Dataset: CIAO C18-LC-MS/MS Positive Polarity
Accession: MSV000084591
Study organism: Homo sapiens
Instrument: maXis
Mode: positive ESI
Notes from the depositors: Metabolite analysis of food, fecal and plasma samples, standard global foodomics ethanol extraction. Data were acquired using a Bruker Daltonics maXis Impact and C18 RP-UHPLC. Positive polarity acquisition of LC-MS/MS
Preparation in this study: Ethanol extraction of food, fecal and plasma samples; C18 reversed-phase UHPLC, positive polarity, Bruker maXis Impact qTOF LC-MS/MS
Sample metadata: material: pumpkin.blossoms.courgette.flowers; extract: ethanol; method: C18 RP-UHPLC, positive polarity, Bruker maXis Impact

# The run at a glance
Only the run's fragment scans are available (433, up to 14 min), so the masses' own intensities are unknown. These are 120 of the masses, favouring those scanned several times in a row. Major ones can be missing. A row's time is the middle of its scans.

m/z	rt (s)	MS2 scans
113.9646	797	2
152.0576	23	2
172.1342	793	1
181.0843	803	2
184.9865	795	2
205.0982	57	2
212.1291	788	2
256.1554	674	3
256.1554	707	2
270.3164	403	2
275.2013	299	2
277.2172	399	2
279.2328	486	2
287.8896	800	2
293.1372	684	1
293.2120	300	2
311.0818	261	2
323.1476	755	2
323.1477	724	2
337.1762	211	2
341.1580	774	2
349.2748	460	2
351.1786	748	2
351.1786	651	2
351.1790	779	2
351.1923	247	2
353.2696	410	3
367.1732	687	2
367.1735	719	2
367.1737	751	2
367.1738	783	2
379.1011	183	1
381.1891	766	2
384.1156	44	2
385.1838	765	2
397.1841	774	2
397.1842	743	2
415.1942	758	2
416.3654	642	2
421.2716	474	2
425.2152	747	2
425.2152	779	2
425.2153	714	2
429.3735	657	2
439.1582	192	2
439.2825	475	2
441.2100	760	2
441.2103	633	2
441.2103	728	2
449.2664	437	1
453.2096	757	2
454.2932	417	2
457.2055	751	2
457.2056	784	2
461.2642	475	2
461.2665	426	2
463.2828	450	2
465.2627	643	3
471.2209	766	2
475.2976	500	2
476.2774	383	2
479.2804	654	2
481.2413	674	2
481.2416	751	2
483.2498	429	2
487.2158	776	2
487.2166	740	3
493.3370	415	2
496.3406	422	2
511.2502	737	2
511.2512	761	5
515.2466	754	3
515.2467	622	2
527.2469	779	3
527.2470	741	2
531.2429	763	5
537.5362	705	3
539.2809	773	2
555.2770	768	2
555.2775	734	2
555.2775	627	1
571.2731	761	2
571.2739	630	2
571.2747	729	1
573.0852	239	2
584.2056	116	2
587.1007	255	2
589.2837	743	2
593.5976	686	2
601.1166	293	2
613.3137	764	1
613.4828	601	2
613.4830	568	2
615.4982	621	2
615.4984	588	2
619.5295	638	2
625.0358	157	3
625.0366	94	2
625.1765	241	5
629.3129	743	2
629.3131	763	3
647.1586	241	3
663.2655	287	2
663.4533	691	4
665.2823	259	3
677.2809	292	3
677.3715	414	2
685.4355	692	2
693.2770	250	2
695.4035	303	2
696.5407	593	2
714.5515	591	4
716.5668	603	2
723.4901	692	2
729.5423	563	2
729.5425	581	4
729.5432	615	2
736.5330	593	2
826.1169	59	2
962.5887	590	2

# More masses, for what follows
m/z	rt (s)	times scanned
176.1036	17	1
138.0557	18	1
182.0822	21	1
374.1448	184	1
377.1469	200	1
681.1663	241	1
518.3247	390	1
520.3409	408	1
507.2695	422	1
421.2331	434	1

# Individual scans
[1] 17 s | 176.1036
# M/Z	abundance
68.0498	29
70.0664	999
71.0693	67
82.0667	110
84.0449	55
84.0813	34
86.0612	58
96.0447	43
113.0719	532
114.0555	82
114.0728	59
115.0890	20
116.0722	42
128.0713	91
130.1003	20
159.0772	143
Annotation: C6H13N3O3, seen as [M+H]+. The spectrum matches Citrulline, NC(=O)NCCCC(N)C(=O)O (MSI level 2).
Fragment ions:
- 68.0498 C4H6N+
- 70.0664 C4H8N+
- 86.0612 C4H8NO+ loss of C2H6N2O2
- 96.0447 C5H6NO+
- 113.0719 C5H9N2O+ loss of CH5NO2
- 114.0555 C5H8NO2+ loss of CH6N2O
- 116.0722 C5H10NO2+ (*CCCC(N)C(=O)O)
- 159.0772 C6H11N2O3+ loss of NH3

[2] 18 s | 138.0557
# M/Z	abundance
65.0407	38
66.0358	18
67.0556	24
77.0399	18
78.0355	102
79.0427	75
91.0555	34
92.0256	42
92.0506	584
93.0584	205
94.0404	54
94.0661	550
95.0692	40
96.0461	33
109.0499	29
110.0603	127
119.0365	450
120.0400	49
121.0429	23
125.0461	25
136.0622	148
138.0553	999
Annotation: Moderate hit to Trigonelline, C[n+]1cccc(C(=O)[O-])c1; C7H7NO2 as [M+H]+. The formula is firmer than the structure.
Fragment ions:
- 77.0399 C6H5+ loss of CH3NO2
- 79.0427 C5H5N+•
- 92.0506 C6H6N+ loss of CH2O2
- 93.0584 C6H7N+•
- 94.0661 C6H8N+ loss of CO2
- 110.0603 C6H8NO+ loss of CO
- 138.0553 C7H8NO2+ (precursor)

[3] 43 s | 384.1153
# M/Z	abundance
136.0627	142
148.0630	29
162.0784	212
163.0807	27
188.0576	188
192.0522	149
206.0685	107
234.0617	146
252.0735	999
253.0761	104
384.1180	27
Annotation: S-N6-succinyladenosine, C14H17N5O8, [M+H]+, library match (level 2). SMILES O=C(O)CC(Nc1ncnc2c1ncn2C1OC(CO)C(O)C1O)C(=O)O.
Fragment ions:
- 136.0627 C5H6N5+ protonated adenine
- 148.0630 C6H6N5+
- 162.0784 C7H8N5+
- 188.0576 C8H6N5O+
- 206.0685 C8H8N5O2+
- 234.0617 C8H12NO7+
- 384.1180 C14H18N5O8+ (precursor)

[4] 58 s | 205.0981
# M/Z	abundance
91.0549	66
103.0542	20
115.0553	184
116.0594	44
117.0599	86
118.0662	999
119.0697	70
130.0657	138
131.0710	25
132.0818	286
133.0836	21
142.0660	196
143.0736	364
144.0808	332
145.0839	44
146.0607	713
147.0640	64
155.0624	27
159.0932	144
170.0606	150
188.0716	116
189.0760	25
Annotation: Neutral formula C11H12N2O2 ([M+H]+); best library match Tryptophan, SMILES NC(Cc1c[nH]c2ccccc12)C(=O)O.
Fragment ions:
- 91.0549 C7H7+
- 115.0553 C9H7+ loss of C2H6N2O2
- 118.0662 C8H8N+ (*c1c[nH]c2ccccc12)
- 130.0657 C9H8N+ indolylmethyl (quinolinium)
- 132.0818 C9H10N+ (*Cc1c[nH]c2ccccc12)
- 142.0660 C10H8N+ loss of CH5NO2
- 143.0736 C10H9N+•
- 144.0808 C10H10N+ loss of CH3NO2
- 146.0607 C9H8NO+ loss of C2H5NO
- 159.0932 C10H11N2+ tryptophan immonium
- 170.0606 C11H8NO+ loss of H2O + NH3
- 188.0716 C11H10NO2+ loss of NH3

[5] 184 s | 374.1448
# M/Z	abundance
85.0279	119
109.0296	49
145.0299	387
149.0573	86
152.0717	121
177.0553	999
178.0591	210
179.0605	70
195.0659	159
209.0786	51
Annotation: [M+NH4]+ of C16H20O9; a weak lead is COc1cc(C=CC(=O)O)ccc1OC1OC(CO)C(O)C(O)C1O or something close to it. Confidence 0.58.
Fragment ions:
- 109.0296 C6H5O2+
- 145.0299 C9H5O2+
- 152.0717 C8H10NO2+
- 177.0553 C10H9O3+
- 195.0659 C10H11O4+

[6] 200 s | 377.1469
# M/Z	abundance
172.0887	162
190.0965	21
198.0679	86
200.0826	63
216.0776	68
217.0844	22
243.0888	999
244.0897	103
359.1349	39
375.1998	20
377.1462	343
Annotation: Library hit: Riboflavin; C17H20N4O6; [M+H]+; Cc1cc2nc3c(O)nc(=O)nc-3n(CC(O)C(O)C(O)CO)c2cc1C.
Fragment ions:
- 172.0887 C10H10N3+
- 198.0679 C11H8N3O+
- 200.0826 C11H10N3O+
- 377.1462 C17H21N4O6+ (precursor)

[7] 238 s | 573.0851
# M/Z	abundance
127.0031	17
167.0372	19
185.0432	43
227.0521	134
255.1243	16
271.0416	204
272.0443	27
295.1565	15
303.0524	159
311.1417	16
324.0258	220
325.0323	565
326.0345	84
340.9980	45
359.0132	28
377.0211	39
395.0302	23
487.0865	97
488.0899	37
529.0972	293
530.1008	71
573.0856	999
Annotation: C24H22O15, [M+Na]+: Quercetin 3-O-malonylglucoside or an isomer (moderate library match). O=C(O)CC(=O)OCC1OC(Oc2c(-c3ccc(O)c(O)c3)oc3cc(O)cc(O)c3c2=O)C(O)C(O)C1O.
Fragment ions:
- 127.0031 C5H3O4+
- 185.0432 C6H10NaO5+
- 303.0524 C15H11O7+
- 324.0258 C15H9NaO7+•
- 325.0323 C15H10NaO7+
- 487.0865 C21H20NaO12+ loss of C3H2O3
- 529.0972 C23H22NaO13+ loss of CO2
- 573.0856 C24H22NaO15+ (precursor)

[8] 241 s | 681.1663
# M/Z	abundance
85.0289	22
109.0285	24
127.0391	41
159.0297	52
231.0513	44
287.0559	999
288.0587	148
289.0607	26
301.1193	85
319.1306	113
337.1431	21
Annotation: [M+H]+ of C30H32O18; a weak lead is Luteolin 7-(6''-malonylneohesperidoside), CC1OC(OC2C(Oc3cc(O)c4c(=O)cc(-c5ccc(O)c(O)c5)oc4c3)OC(COC(=O)CC(=O)O)C(O)C2O)C(O)C(O)C1O or something close to it. Confidence 0.52.
Fragment ions:
- 127.0391 C6H7O3+
- 159.0297 C6H7O5+
- 231.0513 C9H11O7+
- 287.0559 C15H11O6+

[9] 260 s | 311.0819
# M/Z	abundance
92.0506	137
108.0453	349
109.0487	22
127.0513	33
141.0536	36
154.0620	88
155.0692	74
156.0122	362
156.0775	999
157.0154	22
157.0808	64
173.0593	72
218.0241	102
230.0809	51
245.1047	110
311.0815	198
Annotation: Likely Sulfadimethoxine, COc1cc(NS(=O)(=O)c2ccc(N)cc2)nc(OC)n1 (C12H14N4O4S, [M+H]+). Confidence 0.79.
Fragment ions:
- 92.0506 C6H6N+ (*c1ccc(N)cc1)
- 108.0453 C6H6NO+
- 154.0620 C6H8N3O2+ (*Nc1cc(OC)nc(OC)n1)
- 156.0122 C6H6NO2S+ (*S(=O)(=O)c1ccc(N)cc1)
- 156.0775 C6H10N3O2+ (*Nc1cc(OC)nc(OC)n1)
- 218.0241 C6H8N3O4S+ (*S(=O)(=O)Nc1cc(OC)nc(OC)n1)
- 245.1047 C12H13N4O2+ loss of H2O2S
- 311.0815 C12H15N4O4S+ (precursor)
Ranked candidates for C12H14N4O4S [M+H]+:
- Sulfadimethoxine, COc1cc(NS(=O)(=O)c2ccc(N)cc2)nc(OC)n1: 79%
- sulphamoprine, COc1cc(OC)nc(NS(=O)(=O)c2ccc(N)cc2)n1: 9%
- Sulfadoxine, COc1ncnc(NS(=O)(=O)c2ccc(N)cc2)c1OC: 5%
- something else: 7%

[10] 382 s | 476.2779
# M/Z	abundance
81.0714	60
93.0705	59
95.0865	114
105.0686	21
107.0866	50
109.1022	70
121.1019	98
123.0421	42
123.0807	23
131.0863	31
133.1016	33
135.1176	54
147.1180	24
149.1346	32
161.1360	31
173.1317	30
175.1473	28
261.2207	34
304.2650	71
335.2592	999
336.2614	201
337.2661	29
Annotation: lysophosphatidylethanolamine; LPE 18:3; C23H42NO7P; [M+H]+.
Fragment ions:
- 93.0705 C7H9+
- 95.0865 C7H11+
- 107.0866 C8H11+
- 109.1022 C8H13+
- 121.1019 C9H13+
- 135.1176 C10H15+
- 304.2650 C20H34NO+
- 335.2592 C21H35O3+

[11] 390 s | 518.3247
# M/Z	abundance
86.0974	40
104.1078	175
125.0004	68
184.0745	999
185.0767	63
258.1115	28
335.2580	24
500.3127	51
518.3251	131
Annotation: [M+H]+ of LPC 18:3, C26H48NO7P (rule-based lipid annotation).
Fragment ions:
- 86.0974 C5H12N+
- 104.1078 C5H14NO+
- 125.0004 C2H6O4P+
- 184.0745 C5H15NO4P+
- 518.3251 C26H49NO7P+ (precursor)

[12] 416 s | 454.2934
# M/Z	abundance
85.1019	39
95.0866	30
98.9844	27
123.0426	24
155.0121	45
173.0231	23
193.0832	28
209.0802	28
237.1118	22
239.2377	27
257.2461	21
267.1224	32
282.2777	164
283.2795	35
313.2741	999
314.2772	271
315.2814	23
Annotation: Level 3: LPE 16:0 | C21H44NO7P | [M+H]+.
Fragment ions:
- 155.0121 C3H8O5P+
- 313.2741 C19H37O3+

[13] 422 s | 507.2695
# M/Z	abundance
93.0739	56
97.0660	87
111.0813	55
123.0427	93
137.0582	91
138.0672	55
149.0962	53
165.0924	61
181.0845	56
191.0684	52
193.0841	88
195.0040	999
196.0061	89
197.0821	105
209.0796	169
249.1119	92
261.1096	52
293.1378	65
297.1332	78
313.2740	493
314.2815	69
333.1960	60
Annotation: A weak lead: LPG 16:0, C22H45O9P, [M+Na]+. Confidence 0.57.
Fragment ions:
- 97.0660 C6H9O+
- 111.0813 C7H11O+
- 149.0962 C10H13O+
- 165.0924 C10H13O2+
- 181.0845 C8H14NaO3+
- 195.0040 C3H9NaO6P+
- 313.2740 C19H37O3+

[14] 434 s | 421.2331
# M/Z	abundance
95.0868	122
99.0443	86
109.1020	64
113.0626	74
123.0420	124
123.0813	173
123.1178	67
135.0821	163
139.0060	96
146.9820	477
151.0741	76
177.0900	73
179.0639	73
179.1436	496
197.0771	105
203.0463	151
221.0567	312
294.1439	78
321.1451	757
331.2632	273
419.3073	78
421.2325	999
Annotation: Likely Tri(butoxyethyl)phosphate, CCCCOCCOP(=O)(OCCOCCCC)OCCOCCCC (C18H39O7P, [M+Na]+). Confidence 0.73.
Fragment ions:
- 95.0868 C7H11+
- 99.0443 C5H7O2+
- 109.1020 C8H13+
- 123.0813 C8H11O+
- 123.1178 C9H15+
- 135.0821 C9H11O+
- 146.9820 C2H5NaO4P+
- 179.1436 C12H19O+
- 203.0463 C6H13NaO4P+
- 221.0567 C6H15NaO5P+
- 321.1451 C12H27NaO6P+
- 421.2325 C18H39NaO7P+ (precursor)
Ranked candidates for C18H39O7P [M+Na]+:
- Tri(butoxyethyl)phosphate, CCCCOCCOP(=O)(OCCOCCCC)OCCOCCCC: 76%
- tris[2-(2-methylpropoxy)ethyl] phosphate, CC(C)COCCOP(=O)(OCCOCC(C)C)OCCOCC(C)C: 5%
- something else: 19%

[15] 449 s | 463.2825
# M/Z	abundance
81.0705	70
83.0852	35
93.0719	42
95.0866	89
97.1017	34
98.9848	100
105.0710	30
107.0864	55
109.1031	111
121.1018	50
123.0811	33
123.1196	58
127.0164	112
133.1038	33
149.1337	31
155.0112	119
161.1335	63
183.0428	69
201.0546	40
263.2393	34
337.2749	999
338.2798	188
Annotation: [M+H]+ of C23H43O7P; a weak lead is CCCCCC=CCC=CCCCCCCCC(=O)OCC(O)COP(=O)(O)OCC or something close to it. Confidence 0.52. Likely class: Glycerophospholipids.
Fragment ions:
- 81.0705 C6H9+
- 95.0866 C7H11+
- 98.9848 H4O4P+
- 107.0864 C8H11+
- 121.1018 C9H13+
- 127.0164 C2H8O4P+
- 155.0112 C3H8O5P+
- 161.1335 C12H17+
- 183.0428 C5H12O5P+
- 337.2749 C21H37O3+
Ranked candidates for C23H43O7P [M+H]+:
- CCCCCC=CCC=CCCCCCCCC(=O)OCC(O)COP(=O)(O)OCC: 41%
- CCCCCC=CCC=CCCCCCCCC(=O)OC(CO)COP(=O)(O)OCC (in silico): 5%
- something else: 54%

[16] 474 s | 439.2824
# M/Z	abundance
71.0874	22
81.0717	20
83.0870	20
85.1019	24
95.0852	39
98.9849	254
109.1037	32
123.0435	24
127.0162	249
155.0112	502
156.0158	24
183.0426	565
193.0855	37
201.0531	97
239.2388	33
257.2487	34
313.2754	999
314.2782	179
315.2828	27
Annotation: [M+H]+ of C21H43O7P; a weak lead is CCCCCCCCCCCCCCCC(=O)OCC(O)COP(=O)(O)OCC or something close to it. Confidence 0.69.
Fragment ions:
- 98.9849 H4O4P+
- 127.0162 C2H8O4P+
- 155.0112 C3H8O5P+
- 183.0426 C5H12O5P+
- 201.0531 C5H14O6P+
- 313.2754 C19H37O3+

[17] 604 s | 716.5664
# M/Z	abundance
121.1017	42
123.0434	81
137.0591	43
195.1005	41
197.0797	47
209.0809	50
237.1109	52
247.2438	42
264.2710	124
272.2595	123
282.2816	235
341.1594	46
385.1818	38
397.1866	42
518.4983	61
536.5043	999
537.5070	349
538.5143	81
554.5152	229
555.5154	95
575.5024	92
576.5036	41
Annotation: A weak lead: HexCer 34:1;O3, C40H77NO9, [M+H]+. Confidence 0.53.
Fragment ions:
- 121.1017 C9H13+
- 247.2438 C18H31+
- 264.2710 C18H34N+
- 272.2595 C16H34NO2+
- 282.2816 C18H36NO+
- 518.4983 C34H64NO2+
- 536.5043 C34H66NO3+
- 554.5152 C34H68NO4+
- 555.5154 C38H67O2+

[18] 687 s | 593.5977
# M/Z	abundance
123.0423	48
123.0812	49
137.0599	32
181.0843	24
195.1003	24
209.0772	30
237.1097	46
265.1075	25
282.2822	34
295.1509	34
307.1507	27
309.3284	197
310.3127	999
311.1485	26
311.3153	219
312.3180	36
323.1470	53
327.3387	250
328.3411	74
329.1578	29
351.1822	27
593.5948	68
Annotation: Likely CCCCCCCCCCCCCCCCCC(=O)NCCNC(=O)CCCCCCCCCCCCCCCCC or a close isomer (C38H76N2O2, [M+H]+). Confidence 0.72.
Fragment ions:
- 123.0812 C8H11O+
- 309.3284 C20H41N2+
- 310.3127 C20H40NO+
- 327.3387 C20H43N2O+
- 593.5948 C38H77N2O2+ (precursor)

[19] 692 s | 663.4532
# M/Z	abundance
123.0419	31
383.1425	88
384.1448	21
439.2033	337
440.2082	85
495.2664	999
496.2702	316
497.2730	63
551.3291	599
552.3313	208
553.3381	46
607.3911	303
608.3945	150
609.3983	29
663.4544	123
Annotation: Level 2: Tris(2,4-di-tert-butylphenyl)phosphate | C42H63O4P | [M+H]+ | c1(C(C)(C)C)ccc(OP(=O)(Oc2ccc(C(C)(C)C)cc2C(C)(C)C)Oc2ccc(C(C)(C)C)cc2C(C)(C)C)c(C(C)(C)C)c1.
Fragment ions:
- 383.1425 C22H24O4P+
- 495.2664 C30H40O4P+
- 551.3291 C34H48O4P+
- 663.4544 C42H64O4P+ (precursor)

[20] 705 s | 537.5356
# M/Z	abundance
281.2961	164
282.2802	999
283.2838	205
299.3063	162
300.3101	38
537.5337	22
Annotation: [M+H]+ of C34H68N2O2; a weak lead is N-[2-(hexadecanoylamino)ethyl]hexadecanamide, CCCCCCCCCCCCCCCC(=O)NCCNC(=O)CCCCCCCCCCCCCCC or something close to it. Confidence 0.68. Likely class: Fatty Acyls.
Fragment ions:
- 281.2961 C18H37N2+
- 282.2802 C18H36NO+
- 299.3063 C18H39N2O+
- 537.5337 C34H69N2O2+ (precursor)

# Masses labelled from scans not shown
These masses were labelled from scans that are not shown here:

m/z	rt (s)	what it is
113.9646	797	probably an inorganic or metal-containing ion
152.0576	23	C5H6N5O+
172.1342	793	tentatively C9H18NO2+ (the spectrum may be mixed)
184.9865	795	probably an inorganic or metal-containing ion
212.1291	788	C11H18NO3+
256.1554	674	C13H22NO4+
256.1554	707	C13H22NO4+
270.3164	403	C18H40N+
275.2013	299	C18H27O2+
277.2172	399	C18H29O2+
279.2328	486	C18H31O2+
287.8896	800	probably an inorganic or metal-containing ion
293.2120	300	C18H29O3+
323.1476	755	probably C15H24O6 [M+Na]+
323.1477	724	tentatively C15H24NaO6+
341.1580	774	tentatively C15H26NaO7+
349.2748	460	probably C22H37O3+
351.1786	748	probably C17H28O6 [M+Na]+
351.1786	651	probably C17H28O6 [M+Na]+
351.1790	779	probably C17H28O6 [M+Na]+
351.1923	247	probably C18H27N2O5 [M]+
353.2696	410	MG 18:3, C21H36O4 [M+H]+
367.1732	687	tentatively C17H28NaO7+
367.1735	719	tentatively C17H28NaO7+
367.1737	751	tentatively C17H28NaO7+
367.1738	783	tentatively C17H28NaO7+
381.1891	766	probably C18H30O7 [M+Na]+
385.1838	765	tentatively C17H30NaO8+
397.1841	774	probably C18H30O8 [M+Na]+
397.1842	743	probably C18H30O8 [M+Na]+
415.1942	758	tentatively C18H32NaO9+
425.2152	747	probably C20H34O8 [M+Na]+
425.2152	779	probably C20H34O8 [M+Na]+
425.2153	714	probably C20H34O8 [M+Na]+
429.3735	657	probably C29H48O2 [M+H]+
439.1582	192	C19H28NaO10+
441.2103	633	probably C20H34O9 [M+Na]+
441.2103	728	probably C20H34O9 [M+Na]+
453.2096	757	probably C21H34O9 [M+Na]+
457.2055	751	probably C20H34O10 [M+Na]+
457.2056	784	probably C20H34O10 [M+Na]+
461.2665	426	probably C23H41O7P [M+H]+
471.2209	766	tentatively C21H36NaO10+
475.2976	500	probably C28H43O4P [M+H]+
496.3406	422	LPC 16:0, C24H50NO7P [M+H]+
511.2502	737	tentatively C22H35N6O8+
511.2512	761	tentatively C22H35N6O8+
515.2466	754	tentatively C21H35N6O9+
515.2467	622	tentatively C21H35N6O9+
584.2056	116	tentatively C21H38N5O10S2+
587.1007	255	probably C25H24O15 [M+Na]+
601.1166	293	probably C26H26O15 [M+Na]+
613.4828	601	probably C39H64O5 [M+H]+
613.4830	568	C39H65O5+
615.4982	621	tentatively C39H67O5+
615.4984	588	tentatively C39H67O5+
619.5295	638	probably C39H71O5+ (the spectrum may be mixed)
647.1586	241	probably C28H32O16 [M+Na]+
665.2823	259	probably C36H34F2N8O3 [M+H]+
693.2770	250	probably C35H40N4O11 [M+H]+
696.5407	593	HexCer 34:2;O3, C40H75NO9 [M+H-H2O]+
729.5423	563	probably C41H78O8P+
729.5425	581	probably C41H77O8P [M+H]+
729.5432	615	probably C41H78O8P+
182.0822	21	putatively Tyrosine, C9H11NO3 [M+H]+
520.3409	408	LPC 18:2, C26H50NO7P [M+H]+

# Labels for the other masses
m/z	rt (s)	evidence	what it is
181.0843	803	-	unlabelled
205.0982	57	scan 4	putatively Tryptophan, C11H12N2O2 [M+H]+
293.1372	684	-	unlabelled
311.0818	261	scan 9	likely Sulfadimethoxine, C12H14N4O4S [M+H]+, often an added standard
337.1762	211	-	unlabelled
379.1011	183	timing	probably [M+Na]+ of the molecule that gives 374.1448 (tentatively COc1cc(C=CC(=O)O)ccc1OC1OC(CO)C(O)C(O)C1O or an isomer)
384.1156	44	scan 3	putatively S-N6-succinyladenosine, C14H17N5O8 [M+H]+
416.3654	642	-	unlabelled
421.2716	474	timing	probably [M+H-H2O]+ of the molecule that gives 439.2825 (tentatively CCCCCCCCCCCCCCCC(=O)OCC(O)COP(=O)(O)OCC or an isomer)
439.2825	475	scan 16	tentatively CCCCCCCCCCCCCCCC(=O)OCC(O)COP(=O)(O)OCC or an isomer, C21H43O7P [M+H]+
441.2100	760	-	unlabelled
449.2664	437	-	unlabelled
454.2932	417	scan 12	LPE 16:0, C21H44NO7P [M+H]+
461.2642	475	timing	probably [M+Na]+ of the molecule that gives 439.2825 (tentatively CCCCCCCCCCCCCCCC(=O)OCC(O)COP(=O)(O)OCC or an isomer)
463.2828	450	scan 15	tentatively CCCCCC=CCC=CCCCCCCCC(=O)OCC(O)COP(=O)(O)OCC or an isomer, C23H43O7P [M+H]+
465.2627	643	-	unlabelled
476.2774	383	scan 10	LPE 18:3, C23H42NO7P [M+H]+
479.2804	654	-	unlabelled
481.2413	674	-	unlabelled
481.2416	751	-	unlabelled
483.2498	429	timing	probably [M+Na]+ of the molecule that gives 461.2665 (C23H41O7P)
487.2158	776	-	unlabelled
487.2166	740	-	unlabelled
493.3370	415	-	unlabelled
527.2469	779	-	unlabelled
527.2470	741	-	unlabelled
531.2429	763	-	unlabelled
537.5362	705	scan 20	tentatively N-[2-(hexadecanoylamino)ethyl]hexadecanamide or an isomer, C34H68N2O2 [M+H]+, usually a lab contaminant
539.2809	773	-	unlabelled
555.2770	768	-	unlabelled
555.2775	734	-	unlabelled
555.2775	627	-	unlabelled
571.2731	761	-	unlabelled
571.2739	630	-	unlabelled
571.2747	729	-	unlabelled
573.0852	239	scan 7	tentatively Quercetin 3-O-malonylglucoside or an isomer, C24H22O15 [M+Na]+
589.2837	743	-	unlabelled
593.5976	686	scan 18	likely CCCCCCCCCCCCCCCCCC(=O)NCCNC(=O)CCCCCCCCCCCCCCCCC or an isomer, C38H76N2O2 [M+H]+, usually a lab contaminant
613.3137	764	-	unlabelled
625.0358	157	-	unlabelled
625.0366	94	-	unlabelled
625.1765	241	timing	probably [M+H]+ of the molecule that gives 647.1586 (C28H32O16)
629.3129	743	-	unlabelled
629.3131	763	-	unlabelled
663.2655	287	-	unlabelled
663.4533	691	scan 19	putatively Tris(2,4-di-tert-butylphenyl)phosphate, C42H63O4P [M+H]+, usually a lab contaminant
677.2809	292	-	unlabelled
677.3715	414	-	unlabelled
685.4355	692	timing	probably [M+Na]+ of the molecule that gives 663.4533 (putatively Tris(2,4-di-tert-butylphenyl)phosphate), usually a lab contaminant
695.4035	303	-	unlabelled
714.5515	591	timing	probably [M+H]+ of the molecule that gives 696.5407 (HexCer 34:2;O3)
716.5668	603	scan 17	tentatively HexCer 34:1;O3, C40H77NO9 [M+H]+
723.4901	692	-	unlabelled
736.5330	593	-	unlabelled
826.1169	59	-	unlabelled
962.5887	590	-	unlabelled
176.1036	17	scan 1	putatively Citrulline, C6H13N3O3 [M+H]+
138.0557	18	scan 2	tentatively Trigonelline or an isomer, C7H7NO2 [M+H]+
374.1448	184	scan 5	tentatively COc1cc(C=CC(=O)O)ccc1OC1OC(CO)C(O)C(O)C1O or an isomer, C16H20O9 [M+NH4]+
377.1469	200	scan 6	putatively Riboflavin, C17H20N4O6 [M+H]+
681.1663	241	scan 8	tentatively Luteolin 7-(6''-malonylneohesperidoside) or an isomer, C30H32O18 [M+H]+
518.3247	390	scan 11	LPC 18:3, C26H48NO7P [M+H]+
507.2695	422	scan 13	tentatively LPG 16:0, C22H45O9P [M+Na]+
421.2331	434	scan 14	likely Tri(butoxyethyl)phosphate, C18H39O7P [M+Na]+, usually a lab contaminant

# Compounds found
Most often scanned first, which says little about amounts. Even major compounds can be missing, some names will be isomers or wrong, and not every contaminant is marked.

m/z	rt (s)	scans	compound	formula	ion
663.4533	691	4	putatively Tris(2,4-di-tert-butylphenyl)phosphate, usually a lab contaminant	C42H63O4P	[M+H]+
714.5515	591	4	HexCer 34:2;O3	C40H75NO9	probably [M+H]+
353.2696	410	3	MG 18:3	C21H36O4	[M+H]+
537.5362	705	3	tentatively N-[2-(hexadecanoylamino)ethyl]hexadecanamide or an isomer, usually a lab contaminant	C34H68N2O2	[M+H]+
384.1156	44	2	putatively S-N6-succinyladenosine	C14H17N5O8	[M+H]+
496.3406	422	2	LPC 16:0	C24H50NO7P	[M+H]+
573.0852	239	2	tentatively Quercetin 3-O-malonylglucoside or an isomer	C24H22O15	[M+Na]+
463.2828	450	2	tentatively CCCCCC=CCC=CCCCCCCCC(=O)OCC(O)COP(=O)(O)OCC or an isomer	C23H43O7P	[M+H]+
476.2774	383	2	LPE 18:3	C23H42NO7P	[M+H]+
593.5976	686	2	likely CCCCCCCCCCCCCCCCCC(=O)NCCNC(=O)CCCCCCCCCCCCCCCCC or an isomer, usually a lab contaminant	C38H76N2O2	[M+H]+
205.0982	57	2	putatively Tryptophan	C11H12N2O2	[M+H]+
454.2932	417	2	LPE 16:0	C21H44NO7P	[M+H]+
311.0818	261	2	likely Sulfadimethoxine, often an added standard	C12H14N4O4S	[M+H]+
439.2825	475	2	tentatively CCCCCCCCCCCCCCCC(=O)OCC(O)COP(=O)(O)OCC or an isomer	C21H43O7P	[M+H]+
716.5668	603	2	tentatively HexCer 34:1;O3	C40H77NO9	[M+H]+
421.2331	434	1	likely Tri(butoxyethyl)phosphate, usually a lab contaminant	C18H39O7P	[M+Na]+
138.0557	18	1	tentatively Trigonelline or an isomer	C7H7NO2	[M+H]+
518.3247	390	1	LPC 18:3	C26H48NO7P	[M+H]+
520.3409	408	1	LPC 18:2	C26H50NO7P	[M+H]+
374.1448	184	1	tentatively COc1cc(C=CC(=O)O)ccc1OC1OC(CO)C(O)C(O)C1O or an isomer	C16H20O9	[M+NH4]+
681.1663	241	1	tentatively Luteolin 7-(6''-malonylneohesperidoside) or an isomer	C30H32O18	[M+H]+
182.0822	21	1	putatively Tyrosine	C9H11NO3	[M+H]+
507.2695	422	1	tentatively LPG 16:0	C22H45O9P	[M+Na]+
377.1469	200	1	putatively Riboflavin	C17H20N4O6	[M+H]+
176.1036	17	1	putatively Citrulline	C6H13N3O3	[M+H]+